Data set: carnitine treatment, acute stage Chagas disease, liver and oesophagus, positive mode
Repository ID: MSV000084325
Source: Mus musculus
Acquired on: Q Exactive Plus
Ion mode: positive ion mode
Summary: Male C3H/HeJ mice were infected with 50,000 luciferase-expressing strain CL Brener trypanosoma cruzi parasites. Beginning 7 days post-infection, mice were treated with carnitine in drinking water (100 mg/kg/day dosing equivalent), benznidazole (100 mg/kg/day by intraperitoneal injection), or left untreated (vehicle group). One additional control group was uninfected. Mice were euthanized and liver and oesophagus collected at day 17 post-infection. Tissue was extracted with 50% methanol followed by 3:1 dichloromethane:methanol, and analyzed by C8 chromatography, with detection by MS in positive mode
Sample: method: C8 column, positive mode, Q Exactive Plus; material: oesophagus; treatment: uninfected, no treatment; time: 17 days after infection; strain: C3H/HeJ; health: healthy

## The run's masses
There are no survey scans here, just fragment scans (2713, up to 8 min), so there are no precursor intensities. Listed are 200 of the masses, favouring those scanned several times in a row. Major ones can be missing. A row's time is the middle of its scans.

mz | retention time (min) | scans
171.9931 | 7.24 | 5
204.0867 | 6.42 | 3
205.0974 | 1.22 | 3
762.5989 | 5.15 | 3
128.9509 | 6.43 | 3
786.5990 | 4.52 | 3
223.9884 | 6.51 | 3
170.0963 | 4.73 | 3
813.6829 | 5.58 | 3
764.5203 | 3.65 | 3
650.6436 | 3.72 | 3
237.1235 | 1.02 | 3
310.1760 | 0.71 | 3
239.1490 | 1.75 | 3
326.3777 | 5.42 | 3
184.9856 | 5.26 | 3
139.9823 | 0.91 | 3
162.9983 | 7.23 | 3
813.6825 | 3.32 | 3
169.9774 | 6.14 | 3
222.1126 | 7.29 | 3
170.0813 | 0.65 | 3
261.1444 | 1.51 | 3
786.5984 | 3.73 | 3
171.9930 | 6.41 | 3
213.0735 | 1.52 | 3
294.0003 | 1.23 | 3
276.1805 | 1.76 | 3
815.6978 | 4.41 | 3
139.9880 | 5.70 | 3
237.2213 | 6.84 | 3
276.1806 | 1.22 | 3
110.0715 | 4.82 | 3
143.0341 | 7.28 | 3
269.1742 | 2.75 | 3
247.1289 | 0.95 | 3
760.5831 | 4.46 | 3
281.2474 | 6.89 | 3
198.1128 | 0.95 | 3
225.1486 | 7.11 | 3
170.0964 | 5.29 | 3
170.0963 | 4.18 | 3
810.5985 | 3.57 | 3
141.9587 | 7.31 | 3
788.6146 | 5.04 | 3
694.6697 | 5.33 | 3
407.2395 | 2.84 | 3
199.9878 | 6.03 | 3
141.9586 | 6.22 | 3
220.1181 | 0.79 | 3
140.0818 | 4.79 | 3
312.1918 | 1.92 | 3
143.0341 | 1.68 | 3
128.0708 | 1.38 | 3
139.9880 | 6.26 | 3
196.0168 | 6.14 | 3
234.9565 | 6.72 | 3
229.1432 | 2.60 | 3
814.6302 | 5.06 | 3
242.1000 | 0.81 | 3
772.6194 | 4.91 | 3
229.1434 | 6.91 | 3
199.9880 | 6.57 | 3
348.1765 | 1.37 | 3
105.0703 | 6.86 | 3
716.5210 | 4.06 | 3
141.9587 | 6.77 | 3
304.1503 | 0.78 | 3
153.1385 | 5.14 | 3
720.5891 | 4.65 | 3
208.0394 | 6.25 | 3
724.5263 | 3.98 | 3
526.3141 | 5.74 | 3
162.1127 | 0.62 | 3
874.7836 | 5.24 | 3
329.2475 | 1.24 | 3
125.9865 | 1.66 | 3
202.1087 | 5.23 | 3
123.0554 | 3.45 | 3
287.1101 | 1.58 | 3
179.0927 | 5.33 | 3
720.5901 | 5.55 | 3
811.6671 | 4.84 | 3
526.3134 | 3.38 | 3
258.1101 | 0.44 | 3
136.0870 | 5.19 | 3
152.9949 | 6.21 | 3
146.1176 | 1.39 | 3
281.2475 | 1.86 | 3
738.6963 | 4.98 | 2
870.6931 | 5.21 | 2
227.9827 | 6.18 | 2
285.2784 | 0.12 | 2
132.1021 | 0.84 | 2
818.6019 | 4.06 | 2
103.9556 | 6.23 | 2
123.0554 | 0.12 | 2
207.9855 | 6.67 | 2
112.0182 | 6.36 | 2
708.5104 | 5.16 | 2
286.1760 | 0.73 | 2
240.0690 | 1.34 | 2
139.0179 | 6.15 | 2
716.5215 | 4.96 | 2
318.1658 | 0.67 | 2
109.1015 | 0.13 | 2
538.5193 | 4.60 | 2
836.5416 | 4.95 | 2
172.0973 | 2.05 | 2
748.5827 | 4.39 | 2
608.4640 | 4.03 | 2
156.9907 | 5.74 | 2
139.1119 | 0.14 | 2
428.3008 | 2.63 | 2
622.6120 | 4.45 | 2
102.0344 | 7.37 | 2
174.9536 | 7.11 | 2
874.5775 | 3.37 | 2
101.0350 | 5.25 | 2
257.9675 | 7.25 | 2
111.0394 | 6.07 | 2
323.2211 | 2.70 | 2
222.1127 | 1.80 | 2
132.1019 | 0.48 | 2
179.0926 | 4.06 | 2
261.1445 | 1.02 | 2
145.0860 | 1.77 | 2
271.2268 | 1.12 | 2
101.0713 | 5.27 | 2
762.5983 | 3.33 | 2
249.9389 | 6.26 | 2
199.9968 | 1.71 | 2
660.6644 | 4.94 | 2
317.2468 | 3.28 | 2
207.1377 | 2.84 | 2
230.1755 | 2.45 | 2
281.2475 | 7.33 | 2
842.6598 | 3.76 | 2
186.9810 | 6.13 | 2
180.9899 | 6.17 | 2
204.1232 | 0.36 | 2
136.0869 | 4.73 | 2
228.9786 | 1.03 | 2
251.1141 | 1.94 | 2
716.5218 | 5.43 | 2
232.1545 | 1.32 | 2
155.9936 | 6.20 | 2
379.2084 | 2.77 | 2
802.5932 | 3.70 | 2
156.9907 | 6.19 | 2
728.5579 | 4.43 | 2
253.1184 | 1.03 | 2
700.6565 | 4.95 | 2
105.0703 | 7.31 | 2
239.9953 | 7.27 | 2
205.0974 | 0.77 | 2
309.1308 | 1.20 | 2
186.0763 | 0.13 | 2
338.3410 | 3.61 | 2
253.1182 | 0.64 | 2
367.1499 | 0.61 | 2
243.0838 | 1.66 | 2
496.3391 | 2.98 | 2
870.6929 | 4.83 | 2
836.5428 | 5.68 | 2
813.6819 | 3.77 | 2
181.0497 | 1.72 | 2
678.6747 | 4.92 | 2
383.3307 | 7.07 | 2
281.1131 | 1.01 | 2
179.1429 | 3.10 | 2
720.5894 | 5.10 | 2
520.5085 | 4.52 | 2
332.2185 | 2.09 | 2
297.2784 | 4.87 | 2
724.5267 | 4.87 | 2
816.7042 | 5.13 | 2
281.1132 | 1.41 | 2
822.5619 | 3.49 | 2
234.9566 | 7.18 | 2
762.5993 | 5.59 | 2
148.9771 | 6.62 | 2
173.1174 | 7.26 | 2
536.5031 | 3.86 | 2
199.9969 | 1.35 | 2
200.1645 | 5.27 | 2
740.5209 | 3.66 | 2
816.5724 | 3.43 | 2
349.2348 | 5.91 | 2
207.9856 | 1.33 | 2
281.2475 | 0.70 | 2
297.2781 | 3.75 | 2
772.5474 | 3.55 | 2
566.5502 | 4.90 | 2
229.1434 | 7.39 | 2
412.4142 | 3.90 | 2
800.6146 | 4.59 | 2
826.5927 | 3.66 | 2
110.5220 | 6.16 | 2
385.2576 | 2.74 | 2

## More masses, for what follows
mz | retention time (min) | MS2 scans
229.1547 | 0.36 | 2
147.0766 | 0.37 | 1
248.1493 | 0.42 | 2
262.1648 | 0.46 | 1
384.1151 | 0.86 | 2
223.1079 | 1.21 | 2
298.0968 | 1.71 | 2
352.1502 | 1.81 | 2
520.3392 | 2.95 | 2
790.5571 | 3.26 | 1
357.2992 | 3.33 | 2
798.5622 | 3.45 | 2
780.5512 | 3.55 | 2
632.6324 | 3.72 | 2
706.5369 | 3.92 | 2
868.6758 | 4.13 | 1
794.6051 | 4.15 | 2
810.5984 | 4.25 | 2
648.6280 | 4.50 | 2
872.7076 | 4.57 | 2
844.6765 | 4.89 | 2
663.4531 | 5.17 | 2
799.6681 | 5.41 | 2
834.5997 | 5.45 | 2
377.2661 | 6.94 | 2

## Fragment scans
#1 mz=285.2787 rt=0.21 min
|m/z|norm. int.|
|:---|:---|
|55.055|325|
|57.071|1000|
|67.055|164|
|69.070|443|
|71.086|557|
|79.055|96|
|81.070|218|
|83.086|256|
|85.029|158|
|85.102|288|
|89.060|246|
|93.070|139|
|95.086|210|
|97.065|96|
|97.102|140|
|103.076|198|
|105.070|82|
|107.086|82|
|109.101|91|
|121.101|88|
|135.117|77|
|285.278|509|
[M+H]+ of C18H36O2; a weak lead is stearic acid, CCCCCCCCCCCCCCCCCC(=O)O or something close to it. Estimated probability 0.51.
Peak formulas, by exact mass: 285.278 C18H37O2+ precursor; 135.117 C10H15+; 121.101 C9H13+; 109.101 C8H13+; 107.086 C8H11+; 103.076 C5H11O2+; 97.102 C7H13+; 97.065 C6H9O+; 95.086 C7H11+; 93.070 C7H9+; 85.102 C6H13+; 83.086 C6H11+; 81.070 C6H9+; 79.055 C6H7+; 71.086 C5H11+; 69.070 C5H9+; 67.055 C5H7+; 57.071 C4H9+; 55.055 C4H7+

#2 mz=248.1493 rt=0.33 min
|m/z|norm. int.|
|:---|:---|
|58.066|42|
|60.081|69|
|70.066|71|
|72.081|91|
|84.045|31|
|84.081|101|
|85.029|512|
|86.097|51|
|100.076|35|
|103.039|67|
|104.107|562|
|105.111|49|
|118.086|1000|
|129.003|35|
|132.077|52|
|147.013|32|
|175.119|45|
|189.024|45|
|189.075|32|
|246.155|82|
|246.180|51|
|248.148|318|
Lipid: CAR 4:0;O (C11H21NO5, [M+H]+).
Peak formulas, by exact mass: 248.148 C11H22NO5+ precursor; 118.086 C5H12NO2+; 104.107 C5H14NO+; 103.039 C4H7O3+; 86.097 C5H12N+; 85.029 C4H5O2+; 84.081 C5H10N+; 72.081 C4H10N+; 70.066 C4H8N+; 60.081 C3H10N+; 58.066 C3H8N+

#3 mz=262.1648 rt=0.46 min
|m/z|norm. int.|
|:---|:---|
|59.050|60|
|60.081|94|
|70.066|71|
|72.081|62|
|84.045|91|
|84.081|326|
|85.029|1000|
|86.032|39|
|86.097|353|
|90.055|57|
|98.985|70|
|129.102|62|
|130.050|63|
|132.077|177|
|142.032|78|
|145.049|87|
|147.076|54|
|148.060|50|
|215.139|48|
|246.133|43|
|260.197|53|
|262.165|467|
Fragments are those of a acylcarnitine. Mass fits CAR 5:0;O, C12H23NO5, as [M+H]+. The places of the oxygens and of any double bond are not determined.
Peak formulas, by exact mass: 262.165 C12H24NO5+ precursor; 246.133 C11H20NO5+ loss of CH4; 148.060 C5H10NO4+; 145.049 C6H9O4+; 130.050 C5H8NO3+; 90.055 C3H8NO2+; 86.097 C5H12N+; 85.029 C4H5O2+; 84.081 C5H10N+; 84.045 C4H6NO+; 72.081 C4H10N+; 70.066 C4H8N+; 60.081 C3H10N+; 59.050 C3H7O+

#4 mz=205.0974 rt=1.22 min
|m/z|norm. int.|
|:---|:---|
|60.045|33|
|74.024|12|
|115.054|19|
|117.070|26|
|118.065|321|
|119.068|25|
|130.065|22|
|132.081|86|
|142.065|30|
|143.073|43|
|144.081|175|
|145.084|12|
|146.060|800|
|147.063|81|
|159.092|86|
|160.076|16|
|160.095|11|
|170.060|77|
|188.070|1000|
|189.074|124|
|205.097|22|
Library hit: Tryptophan; C11H12N2O2; [M+H]+; NC(Cc1c[nH]c2ccccc12)C(=O)O. Alternative with the same formula: O=C(O)CNCc1c[nH]c2ccccc12.
Peak formulas, by exact mass: 205.097 C11H13N2O2+ precursor; 188.070 C11H10NO2+ loss of NH3; 170.060 C11H8NO+ loss of H2O + NH3; 160.076 C10H10NO+ loss of CH3NO; 159.092 C10H11N2+ loss of CH2O2; 146.060 C9H8NO+ loss of C2H5NO; 144.081 C10H10N+ loss of CH3NO2; 142.065 C10H8N+ loss of CH5NO2; 132.081 C9H10N+ loss of C2H3NO2; 130.065 C9H8N+ loss of C2H5NO2; 118.065 C8H8N+ loss of C3H5NO2; 117.070 C9H9+ loss of C2H4N2O2; 115.054 C9H7+ loss of C2H6N2O2; 74.024 C2H4NO2+

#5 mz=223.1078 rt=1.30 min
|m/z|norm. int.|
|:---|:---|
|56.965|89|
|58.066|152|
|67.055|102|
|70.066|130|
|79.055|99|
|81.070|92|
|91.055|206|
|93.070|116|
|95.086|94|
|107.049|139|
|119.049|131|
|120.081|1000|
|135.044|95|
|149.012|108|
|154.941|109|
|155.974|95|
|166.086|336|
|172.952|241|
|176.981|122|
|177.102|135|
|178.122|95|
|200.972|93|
[M+H]+ of C11H14N2O3; a weak lead is Glycyl-phenylalanine, NCC(=O)NC(Cc1ccccc1)C(=O)O or something close to it. Estimated probability 0.56.
Peak formulas, by exact mass: 177.102 C10H13N2O+ loss of CH2O2; 166.086 C9H12NO2+ loss of C2H3NO; 135.044 C8H7O2+ loss of C3H8N2O; 120.081 C8H10N+; 119.049 C8H7O+; 107.049 C7H7O+; 95.086 C7H11+; 93.070 C7H9+; 91.055 C7H7+; 81.070 C6H9+; 79.055 C6H7+; 70.066 C4H8N+; 67.055 C5H7+; 58.066 C3H8N+

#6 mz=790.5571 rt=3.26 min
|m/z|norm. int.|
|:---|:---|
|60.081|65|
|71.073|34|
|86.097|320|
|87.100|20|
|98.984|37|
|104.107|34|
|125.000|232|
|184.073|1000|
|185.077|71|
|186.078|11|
Tentatively the lipid PC 34:2;O2 (C42H80NO10P, [M+H]+). Estimated probability 0.64.
Peak formulas, by exact mass: 184.073 C5H15NO4P+; 125.000 C2H6O4P+; 86.097 C5H12N+; 60.081 C3H10N+

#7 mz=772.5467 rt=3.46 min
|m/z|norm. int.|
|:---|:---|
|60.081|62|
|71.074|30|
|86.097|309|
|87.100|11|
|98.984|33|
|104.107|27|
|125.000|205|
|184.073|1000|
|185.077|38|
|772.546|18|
Likely the lipid PC 34:3;O (C42H78NO9P, [M+H]+). Estimated probability 0.87.
Peak formulas, by exact mass: 772.546 C42H79NO9P+ precursor; 184.073 C5H15NO4P+; 125.000 C2H6O4P+; 86.097 C5H12N+; 60.081 C3H10N+

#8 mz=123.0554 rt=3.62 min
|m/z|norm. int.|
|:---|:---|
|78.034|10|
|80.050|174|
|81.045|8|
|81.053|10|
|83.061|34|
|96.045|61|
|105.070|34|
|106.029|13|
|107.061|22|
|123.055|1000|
Likely Nicotinamide, NC(=O)c1cccnc1 (C6H6N2O, [M+H]+). Estimated probability 0.87.
Candidates for C6H6N2O [M+H]+, with the chance of each: 0.87 Nicotinamide, NC(=O)c1cccnc1; 0.13 none of these
Peak formulas, by exact mass: 123.055 C6H7N2O+ precursor; 106.029 C6H4NO+ loss of NH3; 96.045 C5H6NO+ loss of HCN; 81.045 C4H5N2+ loss of C2H2O; 80.050 C5H6N+ loss of HNCO; 78.034 C5H4N+ loss of CH3NO

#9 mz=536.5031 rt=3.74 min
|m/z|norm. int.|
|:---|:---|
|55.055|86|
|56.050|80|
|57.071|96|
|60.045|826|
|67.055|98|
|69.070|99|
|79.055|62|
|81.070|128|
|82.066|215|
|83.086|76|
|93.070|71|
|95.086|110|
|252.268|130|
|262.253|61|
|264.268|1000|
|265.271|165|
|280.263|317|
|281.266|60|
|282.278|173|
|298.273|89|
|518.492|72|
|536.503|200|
The fragments point to ceramide: Cer 18:1;O2/16:1, C34H65NO3, [M+H]+. Double-bond positions are not determined.
Peak formulas, by exact mass: 536.503 C34H66NO3+ precursor; 518.492 C34H64NO2+ loss of H2O; 280.263 C18H34NO+; 262.253 C18H32N+; 252.268 C17H34N+; 95.086 C7H11+; 93.070 C7H9+; 83.086 C6H11+; 82.066 C5H8N+; 81.070 C6H9+; 79.055 C6H7+; 69.070 C5H9+; 67.055 C5H7+; 60.045 C2H6NO+; 57.071 C4H9+; 56.050 C3H6N+; 55.055 C4H7+

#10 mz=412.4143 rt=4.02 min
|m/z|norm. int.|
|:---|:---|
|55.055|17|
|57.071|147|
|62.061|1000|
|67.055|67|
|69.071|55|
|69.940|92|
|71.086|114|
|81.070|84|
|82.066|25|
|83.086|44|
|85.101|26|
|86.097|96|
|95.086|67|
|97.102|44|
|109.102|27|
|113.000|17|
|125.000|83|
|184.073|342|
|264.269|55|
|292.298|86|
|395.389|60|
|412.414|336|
N-acylethanolamine; NAE 24:0; C26H53NO2; [M+H]+. Branching and the place of the chain on the backbone are not determined.
Peak formulas, by exact mass: 412.414 C26H54NO2+ precursor; 395.389 C26H51O2+ loss of NH3; 97.102 C7H13+; 95.086 C7H11+; 83.086 C6H11+; 81.070 C6H9+; 71.086 C5H11+; 69.071 C5H9+; 67.055 C5H7+; 62.061 C2H8NO+; 57.071 C4H9+

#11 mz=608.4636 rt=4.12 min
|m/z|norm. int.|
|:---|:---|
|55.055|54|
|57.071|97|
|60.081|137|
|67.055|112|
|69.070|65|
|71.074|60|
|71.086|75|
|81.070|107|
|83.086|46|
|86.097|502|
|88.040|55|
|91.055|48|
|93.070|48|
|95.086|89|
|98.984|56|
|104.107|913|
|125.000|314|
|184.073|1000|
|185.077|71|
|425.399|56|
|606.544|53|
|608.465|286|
LPC 24:0, C32H66NO7P, [M+H]+; lysophosphatidylcholine by its class-specific fragments.
Peak formulas, by exact mass: 608.465 C32H67NO7P+ precursor; 425.399 C27H53O3+; 184.073 C5H15NO4P+; 125.000 C2H6O4P+; 104.107 C5H14NO+; 98.984 H4O4P+; 95.086 C7H11+; 93.070 C7H9+; 91.055 C7H7+; 88.040 C3H6NO2+; 86.097 C5H12N+; 83.086 C6H11+; 81.070 C6H9+; 71.086 C5H11+; 69.070 C5H9+; 67.055 C5H7+; 60.081 C3H10N+; 57.071 C4H9+; 55.055 C4H7+

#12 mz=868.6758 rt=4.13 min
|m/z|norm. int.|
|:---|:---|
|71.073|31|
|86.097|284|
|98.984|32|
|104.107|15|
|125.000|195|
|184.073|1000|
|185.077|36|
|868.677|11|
Level 3: PC 42:3 | C50H94NO8P | [M+H]+. Sum composition; the individual chains are not resolved.
Peak formulas, by exact mass: 868.677 C50H95NO8P+ precursor; 184.073 C5H15NO4P+; 125.000 C2H6O4P+; 86.097 C5H12N+

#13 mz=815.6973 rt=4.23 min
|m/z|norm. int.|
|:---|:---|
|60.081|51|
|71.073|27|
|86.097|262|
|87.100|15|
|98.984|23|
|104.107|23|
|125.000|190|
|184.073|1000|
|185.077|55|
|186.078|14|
SM 42:1;O2, C47H95N2O6P, [M+H]+; sphingomyelin by its class-specific fragments.
Peak formulas, by exact mass: 184.073 C5H15NO4P+; 125.000 C2H6O4P+; 86.097 C5H12N+; 60.081 C3H10N+

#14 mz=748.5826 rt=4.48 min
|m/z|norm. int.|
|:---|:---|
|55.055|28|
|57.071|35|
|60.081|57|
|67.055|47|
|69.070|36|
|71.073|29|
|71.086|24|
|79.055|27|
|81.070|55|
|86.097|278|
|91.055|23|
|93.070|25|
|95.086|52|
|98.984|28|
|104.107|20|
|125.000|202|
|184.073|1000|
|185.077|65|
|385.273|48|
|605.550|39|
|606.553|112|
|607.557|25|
[M+H]+ of PC 33:0, C41H82NO8P (rule-based lipid annotation).
Peak formulas, by exact mass: 385.273 C18H42O6P+; 184.073 C5H15NO4P+; 125.000 C2H6O4P+; 95.086 C7H11+; 86.097 C5H12N+; 81.070 C6H9+; 67.055 C5H7+; 60.081 C3H10N+

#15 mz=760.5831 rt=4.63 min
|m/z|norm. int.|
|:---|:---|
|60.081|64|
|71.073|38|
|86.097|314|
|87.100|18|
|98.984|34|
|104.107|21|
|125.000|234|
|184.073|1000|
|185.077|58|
PC 34:1, C42H82NO8P, [M+H]+; phosphatidylcholine by its class-specific fragments. Sum composition; the individual chains are not resolved.
Peak formulas, by exact mass: 184.073 C5H15NO4P+; 125.000 C2H6O4P+; 86.097 C5H12N+; 60.081 C3H10N+

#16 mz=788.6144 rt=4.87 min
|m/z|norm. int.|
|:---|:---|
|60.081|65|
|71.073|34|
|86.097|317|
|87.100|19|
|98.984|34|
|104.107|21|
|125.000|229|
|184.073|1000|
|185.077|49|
Lipid: PC 36:1 (C44H86NO8P, [M+H]+). Sum composition; the individual chains are not resolved.
Peak formulas, by exact mass: 184.073 C5H15NO4P+; 125.000 C2H6O4P+; 86.097 C5H12N+; 60.081 C3H10N+

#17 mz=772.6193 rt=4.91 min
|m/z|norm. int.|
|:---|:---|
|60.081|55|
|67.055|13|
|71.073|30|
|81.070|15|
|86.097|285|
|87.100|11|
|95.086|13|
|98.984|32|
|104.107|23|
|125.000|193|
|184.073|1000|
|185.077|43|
[M+H]+ of PC O-36:2, C44H86NO7P (rule-based lipid annotation). Only the total of carbons and double bonds is known.
Peak formulas, by exact mass: 184.073 C5H15NO4P+; 125.000 C2H6O4P+; 86.097 C5H12N+; 60.081 C3H10N+

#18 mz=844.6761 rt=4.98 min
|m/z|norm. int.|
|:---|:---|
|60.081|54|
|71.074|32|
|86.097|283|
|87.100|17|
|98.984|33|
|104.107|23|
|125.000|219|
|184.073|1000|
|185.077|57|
Lipid: PC 40:1 (C48H94NO8P, [M+H]+).
Peak formulas, by exact mass: 184.073 C5H15NO4P+; 125.000 C2H6O4P+; 86.097 C5H12N+; 60.081 C3H10N+

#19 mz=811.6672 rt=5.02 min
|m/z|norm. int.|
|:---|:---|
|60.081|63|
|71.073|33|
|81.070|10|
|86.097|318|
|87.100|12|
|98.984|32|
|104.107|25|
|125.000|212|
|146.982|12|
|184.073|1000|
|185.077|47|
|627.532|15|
Lipid: SM 42:3;O2 (C47H91N2O6P, [M+H]+). Sum composition; the individual chains are not resolved.
Peak formulas, by exact mass: 184.073 C5H15NO4P+; 125.000 C2H6O4P+; 86.097 C5H12N+; 60.081 C3H10N+

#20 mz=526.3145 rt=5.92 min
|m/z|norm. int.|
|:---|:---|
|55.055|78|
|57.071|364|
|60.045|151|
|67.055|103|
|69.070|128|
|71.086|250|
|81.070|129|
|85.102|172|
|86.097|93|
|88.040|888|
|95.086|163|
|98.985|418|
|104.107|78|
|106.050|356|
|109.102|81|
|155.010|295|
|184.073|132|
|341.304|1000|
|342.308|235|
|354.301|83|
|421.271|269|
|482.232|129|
[M+H]+ of LPS 18:0, C24H48NO9P. Estimated probability 0.93.
Peak formulas, by exact mass: 421.271 C21H42O6P+; 354.301 C21H40NO3+; 341.304 C21H41O3+; 184.073 C5H15NO4P+; 155.010 C3H8O5P+; 109.102 C8H13+; 106.050 C3H8NO3+; 104.107 C5H14NO+; 98.985 H4O4P+; 95.086 C7H11+; 88.040 C3H6NO2+; 86.097 C5H12N+; 85.102 C6H13+; 81.070 C6H9+; 71.086 C5H11+; 69.070 C5H9+; 67.055 C5H7+; 60.045 C2H6NO+; 57.071 C4H9+; 55.055 C4H7+

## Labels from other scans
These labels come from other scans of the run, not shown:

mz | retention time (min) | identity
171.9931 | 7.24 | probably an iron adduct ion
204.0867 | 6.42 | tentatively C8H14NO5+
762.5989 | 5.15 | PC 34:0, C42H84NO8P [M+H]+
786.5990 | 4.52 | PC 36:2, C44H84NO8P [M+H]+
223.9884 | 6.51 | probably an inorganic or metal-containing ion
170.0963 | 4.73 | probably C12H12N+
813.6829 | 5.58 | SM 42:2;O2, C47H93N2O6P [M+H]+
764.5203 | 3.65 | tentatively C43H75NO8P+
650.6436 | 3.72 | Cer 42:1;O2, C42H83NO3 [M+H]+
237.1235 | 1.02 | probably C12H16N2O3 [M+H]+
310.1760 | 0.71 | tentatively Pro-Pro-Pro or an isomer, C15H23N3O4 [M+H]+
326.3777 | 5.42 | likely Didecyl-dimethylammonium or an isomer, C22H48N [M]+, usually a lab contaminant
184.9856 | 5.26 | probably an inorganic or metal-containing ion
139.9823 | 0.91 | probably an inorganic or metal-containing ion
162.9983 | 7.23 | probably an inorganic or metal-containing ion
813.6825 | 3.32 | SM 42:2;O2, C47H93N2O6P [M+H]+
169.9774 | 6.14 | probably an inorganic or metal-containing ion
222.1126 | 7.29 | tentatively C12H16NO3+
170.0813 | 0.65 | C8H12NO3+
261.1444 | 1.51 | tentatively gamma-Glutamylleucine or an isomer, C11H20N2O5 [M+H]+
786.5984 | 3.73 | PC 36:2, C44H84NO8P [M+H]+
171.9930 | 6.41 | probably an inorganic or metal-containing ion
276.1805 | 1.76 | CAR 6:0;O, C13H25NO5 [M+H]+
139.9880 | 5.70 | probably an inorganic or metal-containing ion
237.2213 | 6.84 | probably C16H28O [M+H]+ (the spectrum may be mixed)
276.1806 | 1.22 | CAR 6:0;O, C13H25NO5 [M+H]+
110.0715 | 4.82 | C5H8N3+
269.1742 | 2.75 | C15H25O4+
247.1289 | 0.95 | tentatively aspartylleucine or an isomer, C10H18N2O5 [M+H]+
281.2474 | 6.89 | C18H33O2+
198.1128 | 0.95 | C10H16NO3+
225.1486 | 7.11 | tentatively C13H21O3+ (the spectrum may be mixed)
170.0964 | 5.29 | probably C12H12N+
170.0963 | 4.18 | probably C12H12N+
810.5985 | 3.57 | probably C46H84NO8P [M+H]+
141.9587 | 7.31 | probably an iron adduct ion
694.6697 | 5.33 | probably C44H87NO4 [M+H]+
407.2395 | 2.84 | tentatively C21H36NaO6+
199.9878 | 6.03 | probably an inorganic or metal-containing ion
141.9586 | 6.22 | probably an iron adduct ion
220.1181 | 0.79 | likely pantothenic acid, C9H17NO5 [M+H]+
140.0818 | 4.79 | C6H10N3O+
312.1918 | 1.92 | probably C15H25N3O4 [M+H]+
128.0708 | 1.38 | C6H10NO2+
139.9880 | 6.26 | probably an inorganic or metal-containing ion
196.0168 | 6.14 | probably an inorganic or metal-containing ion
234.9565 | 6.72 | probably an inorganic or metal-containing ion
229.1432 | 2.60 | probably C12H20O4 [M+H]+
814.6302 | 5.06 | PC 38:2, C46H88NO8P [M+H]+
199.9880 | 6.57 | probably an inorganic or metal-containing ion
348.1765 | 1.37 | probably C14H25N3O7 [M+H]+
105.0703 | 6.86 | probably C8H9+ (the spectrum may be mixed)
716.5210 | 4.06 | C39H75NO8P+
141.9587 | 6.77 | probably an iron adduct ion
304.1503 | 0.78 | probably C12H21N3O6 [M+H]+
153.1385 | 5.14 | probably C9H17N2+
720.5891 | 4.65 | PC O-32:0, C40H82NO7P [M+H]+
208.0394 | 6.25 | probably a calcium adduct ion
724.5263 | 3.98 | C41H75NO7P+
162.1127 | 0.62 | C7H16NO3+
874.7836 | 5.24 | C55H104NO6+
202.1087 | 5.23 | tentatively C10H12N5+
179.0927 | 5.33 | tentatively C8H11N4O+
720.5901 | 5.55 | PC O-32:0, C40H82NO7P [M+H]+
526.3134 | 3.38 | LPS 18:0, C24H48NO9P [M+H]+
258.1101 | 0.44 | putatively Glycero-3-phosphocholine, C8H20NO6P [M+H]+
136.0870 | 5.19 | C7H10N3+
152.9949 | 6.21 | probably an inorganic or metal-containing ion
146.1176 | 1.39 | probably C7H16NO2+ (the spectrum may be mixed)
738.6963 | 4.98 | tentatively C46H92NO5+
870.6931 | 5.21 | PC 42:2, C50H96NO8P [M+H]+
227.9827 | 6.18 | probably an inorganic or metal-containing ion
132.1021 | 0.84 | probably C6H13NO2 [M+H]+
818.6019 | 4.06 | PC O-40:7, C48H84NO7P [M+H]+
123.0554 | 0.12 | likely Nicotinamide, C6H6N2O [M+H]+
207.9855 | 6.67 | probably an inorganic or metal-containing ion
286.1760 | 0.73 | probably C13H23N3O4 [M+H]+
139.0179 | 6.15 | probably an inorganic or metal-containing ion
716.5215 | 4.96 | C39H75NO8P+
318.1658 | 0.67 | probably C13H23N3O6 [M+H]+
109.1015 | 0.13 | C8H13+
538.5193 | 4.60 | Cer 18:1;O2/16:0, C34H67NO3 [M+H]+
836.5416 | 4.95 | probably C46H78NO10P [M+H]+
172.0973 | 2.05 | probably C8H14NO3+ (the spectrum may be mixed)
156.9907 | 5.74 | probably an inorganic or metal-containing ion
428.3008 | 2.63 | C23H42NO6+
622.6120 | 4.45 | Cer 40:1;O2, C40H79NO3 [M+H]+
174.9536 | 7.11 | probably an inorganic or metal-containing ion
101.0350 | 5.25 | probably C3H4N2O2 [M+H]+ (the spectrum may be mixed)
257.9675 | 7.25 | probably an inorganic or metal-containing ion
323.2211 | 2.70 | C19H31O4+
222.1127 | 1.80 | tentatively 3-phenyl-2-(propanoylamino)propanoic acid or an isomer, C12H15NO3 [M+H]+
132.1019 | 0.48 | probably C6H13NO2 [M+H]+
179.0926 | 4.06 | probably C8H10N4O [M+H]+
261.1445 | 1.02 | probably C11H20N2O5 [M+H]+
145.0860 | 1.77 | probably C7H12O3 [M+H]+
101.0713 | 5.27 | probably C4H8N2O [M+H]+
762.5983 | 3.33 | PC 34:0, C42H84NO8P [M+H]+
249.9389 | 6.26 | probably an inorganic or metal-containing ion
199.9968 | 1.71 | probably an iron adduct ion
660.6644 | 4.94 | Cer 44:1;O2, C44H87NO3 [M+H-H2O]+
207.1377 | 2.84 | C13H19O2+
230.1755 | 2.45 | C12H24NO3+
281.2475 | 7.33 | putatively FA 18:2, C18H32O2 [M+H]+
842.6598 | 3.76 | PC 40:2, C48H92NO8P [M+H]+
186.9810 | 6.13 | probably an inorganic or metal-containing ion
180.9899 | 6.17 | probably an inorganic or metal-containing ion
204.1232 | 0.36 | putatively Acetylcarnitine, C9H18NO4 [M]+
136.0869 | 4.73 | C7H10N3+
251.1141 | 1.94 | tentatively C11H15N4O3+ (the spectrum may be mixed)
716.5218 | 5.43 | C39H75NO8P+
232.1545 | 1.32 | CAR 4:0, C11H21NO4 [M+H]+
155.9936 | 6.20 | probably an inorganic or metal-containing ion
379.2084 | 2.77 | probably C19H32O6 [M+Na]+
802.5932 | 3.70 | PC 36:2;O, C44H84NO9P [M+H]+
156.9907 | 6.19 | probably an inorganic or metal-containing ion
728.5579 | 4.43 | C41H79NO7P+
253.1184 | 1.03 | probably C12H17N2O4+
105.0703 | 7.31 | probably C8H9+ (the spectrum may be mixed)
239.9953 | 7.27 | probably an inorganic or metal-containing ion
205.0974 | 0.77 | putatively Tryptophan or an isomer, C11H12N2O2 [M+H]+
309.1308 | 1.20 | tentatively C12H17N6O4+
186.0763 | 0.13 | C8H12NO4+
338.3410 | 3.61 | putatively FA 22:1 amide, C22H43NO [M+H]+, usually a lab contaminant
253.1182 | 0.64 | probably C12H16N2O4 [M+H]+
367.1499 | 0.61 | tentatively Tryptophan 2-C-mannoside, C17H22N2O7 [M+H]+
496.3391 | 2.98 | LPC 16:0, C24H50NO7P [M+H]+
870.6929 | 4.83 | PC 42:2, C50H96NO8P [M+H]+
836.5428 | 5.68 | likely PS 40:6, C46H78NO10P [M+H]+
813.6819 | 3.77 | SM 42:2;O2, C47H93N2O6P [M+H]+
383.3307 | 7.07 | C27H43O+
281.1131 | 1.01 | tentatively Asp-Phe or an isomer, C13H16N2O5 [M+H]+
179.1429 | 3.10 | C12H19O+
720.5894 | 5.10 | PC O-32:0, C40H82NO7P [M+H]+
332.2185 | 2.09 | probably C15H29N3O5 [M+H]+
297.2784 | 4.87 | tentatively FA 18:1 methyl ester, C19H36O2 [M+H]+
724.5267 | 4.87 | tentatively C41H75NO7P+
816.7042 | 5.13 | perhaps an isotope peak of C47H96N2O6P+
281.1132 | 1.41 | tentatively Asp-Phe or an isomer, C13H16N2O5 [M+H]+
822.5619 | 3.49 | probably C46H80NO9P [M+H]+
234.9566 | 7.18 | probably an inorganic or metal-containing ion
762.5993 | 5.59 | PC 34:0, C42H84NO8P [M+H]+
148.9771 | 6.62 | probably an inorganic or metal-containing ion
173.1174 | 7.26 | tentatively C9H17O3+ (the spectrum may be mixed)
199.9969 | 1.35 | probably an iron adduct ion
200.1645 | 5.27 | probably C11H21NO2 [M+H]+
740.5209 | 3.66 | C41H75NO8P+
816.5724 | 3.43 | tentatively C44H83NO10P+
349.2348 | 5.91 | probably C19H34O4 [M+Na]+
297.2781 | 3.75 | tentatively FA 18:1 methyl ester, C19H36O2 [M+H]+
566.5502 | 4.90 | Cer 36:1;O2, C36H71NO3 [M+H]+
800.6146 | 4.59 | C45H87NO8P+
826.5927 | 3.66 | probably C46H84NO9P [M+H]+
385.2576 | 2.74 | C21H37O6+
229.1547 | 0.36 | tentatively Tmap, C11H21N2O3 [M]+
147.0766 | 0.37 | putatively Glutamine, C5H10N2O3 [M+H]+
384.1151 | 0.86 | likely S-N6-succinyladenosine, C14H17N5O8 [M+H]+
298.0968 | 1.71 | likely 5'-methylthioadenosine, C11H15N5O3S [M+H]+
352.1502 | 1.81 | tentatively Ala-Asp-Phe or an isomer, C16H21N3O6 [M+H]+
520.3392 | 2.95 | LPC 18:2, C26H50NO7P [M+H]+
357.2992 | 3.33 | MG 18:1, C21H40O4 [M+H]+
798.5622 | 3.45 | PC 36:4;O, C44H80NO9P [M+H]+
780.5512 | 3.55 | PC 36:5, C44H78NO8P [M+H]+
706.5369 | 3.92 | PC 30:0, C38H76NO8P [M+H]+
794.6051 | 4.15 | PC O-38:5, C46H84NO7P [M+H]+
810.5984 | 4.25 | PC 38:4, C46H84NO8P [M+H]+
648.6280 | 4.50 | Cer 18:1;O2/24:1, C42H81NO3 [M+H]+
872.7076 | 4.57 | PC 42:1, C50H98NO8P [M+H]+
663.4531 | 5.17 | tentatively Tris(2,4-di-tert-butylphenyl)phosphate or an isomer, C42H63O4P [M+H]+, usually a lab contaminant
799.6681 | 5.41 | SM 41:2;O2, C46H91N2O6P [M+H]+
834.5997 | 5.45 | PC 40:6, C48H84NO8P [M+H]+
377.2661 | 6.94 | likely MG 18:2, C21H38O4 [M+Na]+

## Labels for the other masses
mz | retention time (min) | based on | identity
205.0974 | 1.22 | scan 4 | putatively Tryptophan or an isomer, C11H12N2O2 [M+H]+
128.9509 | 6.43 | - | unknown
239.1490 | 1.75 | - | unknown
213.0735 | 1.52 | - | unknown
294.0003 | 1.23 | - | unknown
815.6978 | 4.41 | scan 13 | SM 42:1;O2, C47H95N2O6P [M+H]+
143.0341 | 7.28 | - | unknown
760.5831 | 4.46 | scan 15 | PC 34:1, C42H82NO8P [M+H]+
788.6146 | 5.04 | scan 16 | PC 36:1, C44H86NO8P [M+H]+
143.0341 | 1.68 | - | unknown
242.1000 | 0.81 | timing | probably [M+Na]+ of the molecule that gives 220.1181 (likely pantothenic acid)
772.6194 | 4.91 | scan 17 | PC O-36:2, C44H86NO7P [M+H]+
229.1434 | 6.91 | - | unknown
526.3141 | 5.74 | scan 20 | LPS 18:0, C24H48NO9P [M+H]+
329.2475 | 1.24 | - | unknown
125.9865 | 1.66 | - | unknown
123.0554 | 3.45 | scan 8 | likely Nicotinamide, C6H6N2O [M+H]+
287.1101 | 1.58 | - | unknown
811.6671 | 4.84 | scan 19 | SM 42:3;O2, C47H91N2O6P [M+H]+
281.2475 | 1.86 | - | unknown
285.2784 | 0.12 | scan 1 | tentatively stearic acid or an isomer, C18H36O2 [M+H]+
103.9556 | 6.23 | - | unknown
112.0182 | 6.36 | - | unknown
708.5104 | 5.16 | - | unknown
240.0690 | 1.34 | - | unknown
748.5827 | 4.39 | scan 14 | PC 33:0, C41H82NO8P [M+H]+
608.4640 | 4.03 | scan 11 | LPC 24:0, C32H66NO7P [M+H]+
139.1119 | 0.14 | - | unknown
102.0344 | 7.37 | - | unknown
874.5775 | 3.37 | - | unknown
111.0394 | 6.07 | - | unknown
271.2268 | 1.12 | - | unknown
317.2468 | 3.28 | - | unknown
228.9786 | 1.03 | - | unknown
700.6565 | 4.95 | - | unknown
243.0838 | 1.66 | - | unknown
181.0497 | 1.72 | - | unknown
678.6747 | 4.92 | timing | probably [M+H]+ of the molecule that gives 660.6644 (Cer 44:1;O2)
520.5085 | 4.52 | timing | probably [M+H-H2O]+ of the molecule that gives 538.5193 (Cer 18:1;O2/16:0)
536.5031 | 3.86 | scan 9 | Cer 18:1;O2/16:1, C34H65NO3 [M+H]+
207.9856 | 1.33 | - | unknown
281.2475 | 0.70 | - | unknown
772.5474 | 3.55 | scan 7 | likely PC 34:3;O, C42H78NO9P [M+H]+
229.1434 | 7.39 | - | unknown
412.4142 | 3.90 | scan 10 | NAE 24:0, C26H53NO2 [M+H]+
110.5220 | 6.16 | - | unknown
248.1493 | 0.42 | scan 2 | CAR 4:0;O, C11H21NO5 [M+H]+
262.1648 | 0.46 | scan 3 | CAR 5:0;O, C12H23NO5 [M+H]+
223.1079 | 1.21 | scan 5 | tentatively Glycyl-phenylalanine or an isomer, C11H14N2O3 [M+H]+
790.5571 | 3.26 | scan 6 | tentatively PC 34:2;O2, C42H80NO10P [M+H]+
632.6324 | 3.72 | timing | probably [M+H-H2O]+ of the molecule that gives 650.6436 (Cer 42:1;O2)
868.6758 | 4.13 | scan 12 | PC 42:3, C50H94NO8P [M+H]+
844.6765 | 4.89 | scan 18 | PC 40:1, C48H94NO8P [M+H]+

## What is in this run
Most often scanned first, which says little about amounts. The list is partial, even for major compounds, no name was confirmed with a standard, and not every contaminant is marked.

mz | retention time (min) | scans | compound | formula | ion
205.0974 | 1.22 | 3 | putatively Tryptophan or an isomer | C11H12N2O2 | [M+H]+
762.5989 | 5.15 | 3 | PC 34:0 | C42H84NO8P | [M+H]+
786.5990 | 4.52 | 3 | PC 36:2 | C44H84NO8P | [M+H]+
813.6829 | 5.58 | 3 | SM 42:2;O2 | C47H93N2O6P | [M+H]+
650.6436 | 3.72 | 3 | Cer 42:1;O2 | C42H83NO3 | [M+H]+
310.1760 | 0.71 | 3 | tentatively Pro-Pro-Pro or an isomer | C15H23N3O4 | [M+H]+
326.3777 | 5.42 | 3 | likely Didecyl-dimethylammonium or an isomer, usually a lab contaminant | C22H48N | [M]+
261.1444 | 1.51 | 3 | tentatively gamma-Glutamylleucine or an isomer | C11H20N2O5 | [M+H]+
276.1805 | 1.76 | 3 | CAR 6:0;O | C13H25NO5 | [M+H]+
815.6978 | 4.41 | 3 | SM 42:1;O2 | C47H95N2O6P | [M+H]+
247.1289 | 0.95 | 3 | tentatively aspartylleucine or an isomer | C10H18N2O5 | [M+H]+
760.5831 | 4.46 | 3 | PC 34:1 | C42H82NO8P | [M+H]+
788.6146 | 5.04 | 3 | PC 36:1 | C44H86NO8P | [M+H]+
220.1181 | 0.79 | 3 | likely pantothenic acid | C9H17NO5 | [M+H]+
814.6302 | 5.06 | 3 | PC 38:2 | C46H88NO8P | [M+H]+
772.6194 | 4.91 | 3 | PC O-36:2 | C44H86NO7P | [M+H]+
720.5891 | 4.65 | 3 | PC O-32:0 | C40H82NO7P | [M+H]+
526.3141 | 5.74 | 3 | LPS 18:0 | C24H48NO9P | [M+H]+
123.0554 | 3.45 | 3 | likely Nicotinamide | C6H6N2O | [M+H]+
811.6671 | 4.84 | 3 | SM 42:3;O2 | C47H91N2O6P | [M+H]+
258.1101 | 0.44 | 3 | putatively Glycero-3-phosphocholine | C8H20NO6P | [M+H]+
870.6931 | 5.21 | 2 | PC 42:2 | C50H96NO8P | [M+H]+
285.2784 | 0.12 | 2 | tentatively stearic acid or an isomer | C18H36O2 | [M+H]+
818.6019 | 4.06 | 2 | PC O-40:7 | C48H84NO7P | [M+H]+
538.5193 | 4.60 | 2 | Cer 18:1;O2/16:0 | C34H67NO3 | [M+H]+
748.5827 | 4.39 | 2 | PC 33:0 | C41H82NO8P | [M+H]+
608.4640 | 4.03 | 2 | LPC 24:0 | C32H66NO7P | [M+H]+
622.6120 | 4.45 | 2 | Cer 40:1;O2 | C40H79NO3 | [M+H]+
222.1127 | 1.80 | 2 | tentatively 3-phenyl-2-(propanoylamino)propanoic acid or an isomer | C12H15NO3 | [M+H]+
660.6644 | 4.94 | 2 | Cer 44:1;O2 | C44H87NO3 | [M+H-H2O]+
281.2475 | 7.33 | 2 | putatively FA 18:2 | C18H32O2 | [M+H]+
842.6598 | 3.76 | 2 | PC 40:2 | C48H92NO8P | [M+H]+
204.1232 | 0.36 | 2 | putatively Acetylcarnitine | C9H18NO4 | [M]+
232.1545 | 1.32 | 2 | CAR 4:0 | C11H21NO4 | [M+H]+
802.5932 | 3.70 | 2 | PC 36:2;O | C44H84NO9P | [M+H]+
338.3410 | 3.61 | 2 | putatively FA 22:1 amide, usually a lab contaminant | C22H43NO | [M+H]+
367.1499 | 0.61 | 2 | tentatively Tryptophan 2-C-mannoside | C17H22N2O7 | [M+H]+
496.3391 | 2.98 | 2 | LPC 16:0 | C24H50NO7P | [M+H]+
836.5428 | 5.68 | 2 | likely PS 40:6 | C46H78NO10P | [M+H]+
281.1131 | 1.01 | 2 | tentatively Asp-Phe or an isomer | C13H16N2O5 | [M+H]+
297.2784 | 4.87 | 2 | tentatively FA 18:1 methyl ester | C19H36O2 | [M+H]+
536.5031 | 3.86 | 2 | Cer 18:1;O2/16:1 | C34H65NO3 | [M+H]+
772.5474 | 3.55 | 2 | likely PC 34:3;O | C42H78NO9P | [M+H]+
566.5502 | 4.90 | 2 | Cer 36:1;O2 | C36H71NO3 | [M+H]+
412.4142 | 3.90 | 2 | NAE 24:0 | C26H53NO2 | [M+H]+
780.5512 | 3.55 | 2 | PC 36:5 | C44H78NO8P | [M+H]+
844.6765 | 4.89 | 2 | PC 40:1 | C48H94NO8P | [M+H]+
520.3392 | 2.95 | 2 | LPC 18:2 | C26H50NO7P | [M+H]+
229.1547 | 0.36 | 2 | tentatively Tmap | C11H21N2O3 | [M]+
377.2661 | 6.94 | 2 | likely MG 18:2 | C21H38O4 | [M+Na]+
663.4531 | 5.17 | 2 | tentatively Tris(2,4-di-tert-butylphenyl)phosphate or an isomer, usually a lab contaminant | C42H63O4P | [M+H]+
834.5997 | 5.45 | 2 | PC 40:6 | C48H84NO8P | [M+H]+
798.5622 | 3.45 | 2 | PC 36:4;O | C44H80NO9P | [M+H]+
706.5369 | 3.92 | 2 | PC 30:0 | C38H76NO8P | [M+H]+
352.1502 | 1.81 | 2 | tentatively Ala-Asp-Phe or an isomer | C16H21N3O6 | [M+H]+
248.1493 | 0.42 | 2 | CAR 4:0;O | C11H21NO5 | [M+H]+
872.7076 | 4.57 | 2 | PC 42:1 | C50H98NO8P | [M+H]+
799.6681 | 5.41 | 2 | SM 41:2;O2 | C46H91N2O6P | [M+H]+
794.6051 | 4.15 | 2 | PC O-38:5 | C46H84NO7P | [M+H]+
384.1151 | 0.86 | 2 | likely S-N6-succinyladenosine | C14H17N5O8 | [M+H]+
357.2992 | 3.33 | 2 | MG 18:1 | C21H40O4 | [M+H]+
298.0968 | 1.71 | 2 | likely 5'-methylthioadenosine | C11H15N5O3S | [M+H]+
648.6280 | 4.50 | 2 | Cer 18:1;O2/24:1 | C42H81NO3 | [M+H]+
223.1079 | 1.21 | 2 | tentatively Glycyl-phenylalanine or an isomer | C11H14N2O3 | [M+H]+
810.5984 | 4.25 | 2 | PC 38:4 | C46H84NO8P | [M+H]+
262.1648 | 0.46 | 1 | CAR 5:0;O | C12H23NO5 | [M+H]+
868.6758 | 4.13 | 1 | PC 42:3 | C50H94NO8P | [M+H]+
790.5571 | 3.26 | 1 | tentatively PC 34:2;O2 | C42H80NO10P | [M+H]+
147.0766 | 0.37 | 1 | putatively Glutamine | C5H10N2O3 | [M+H]+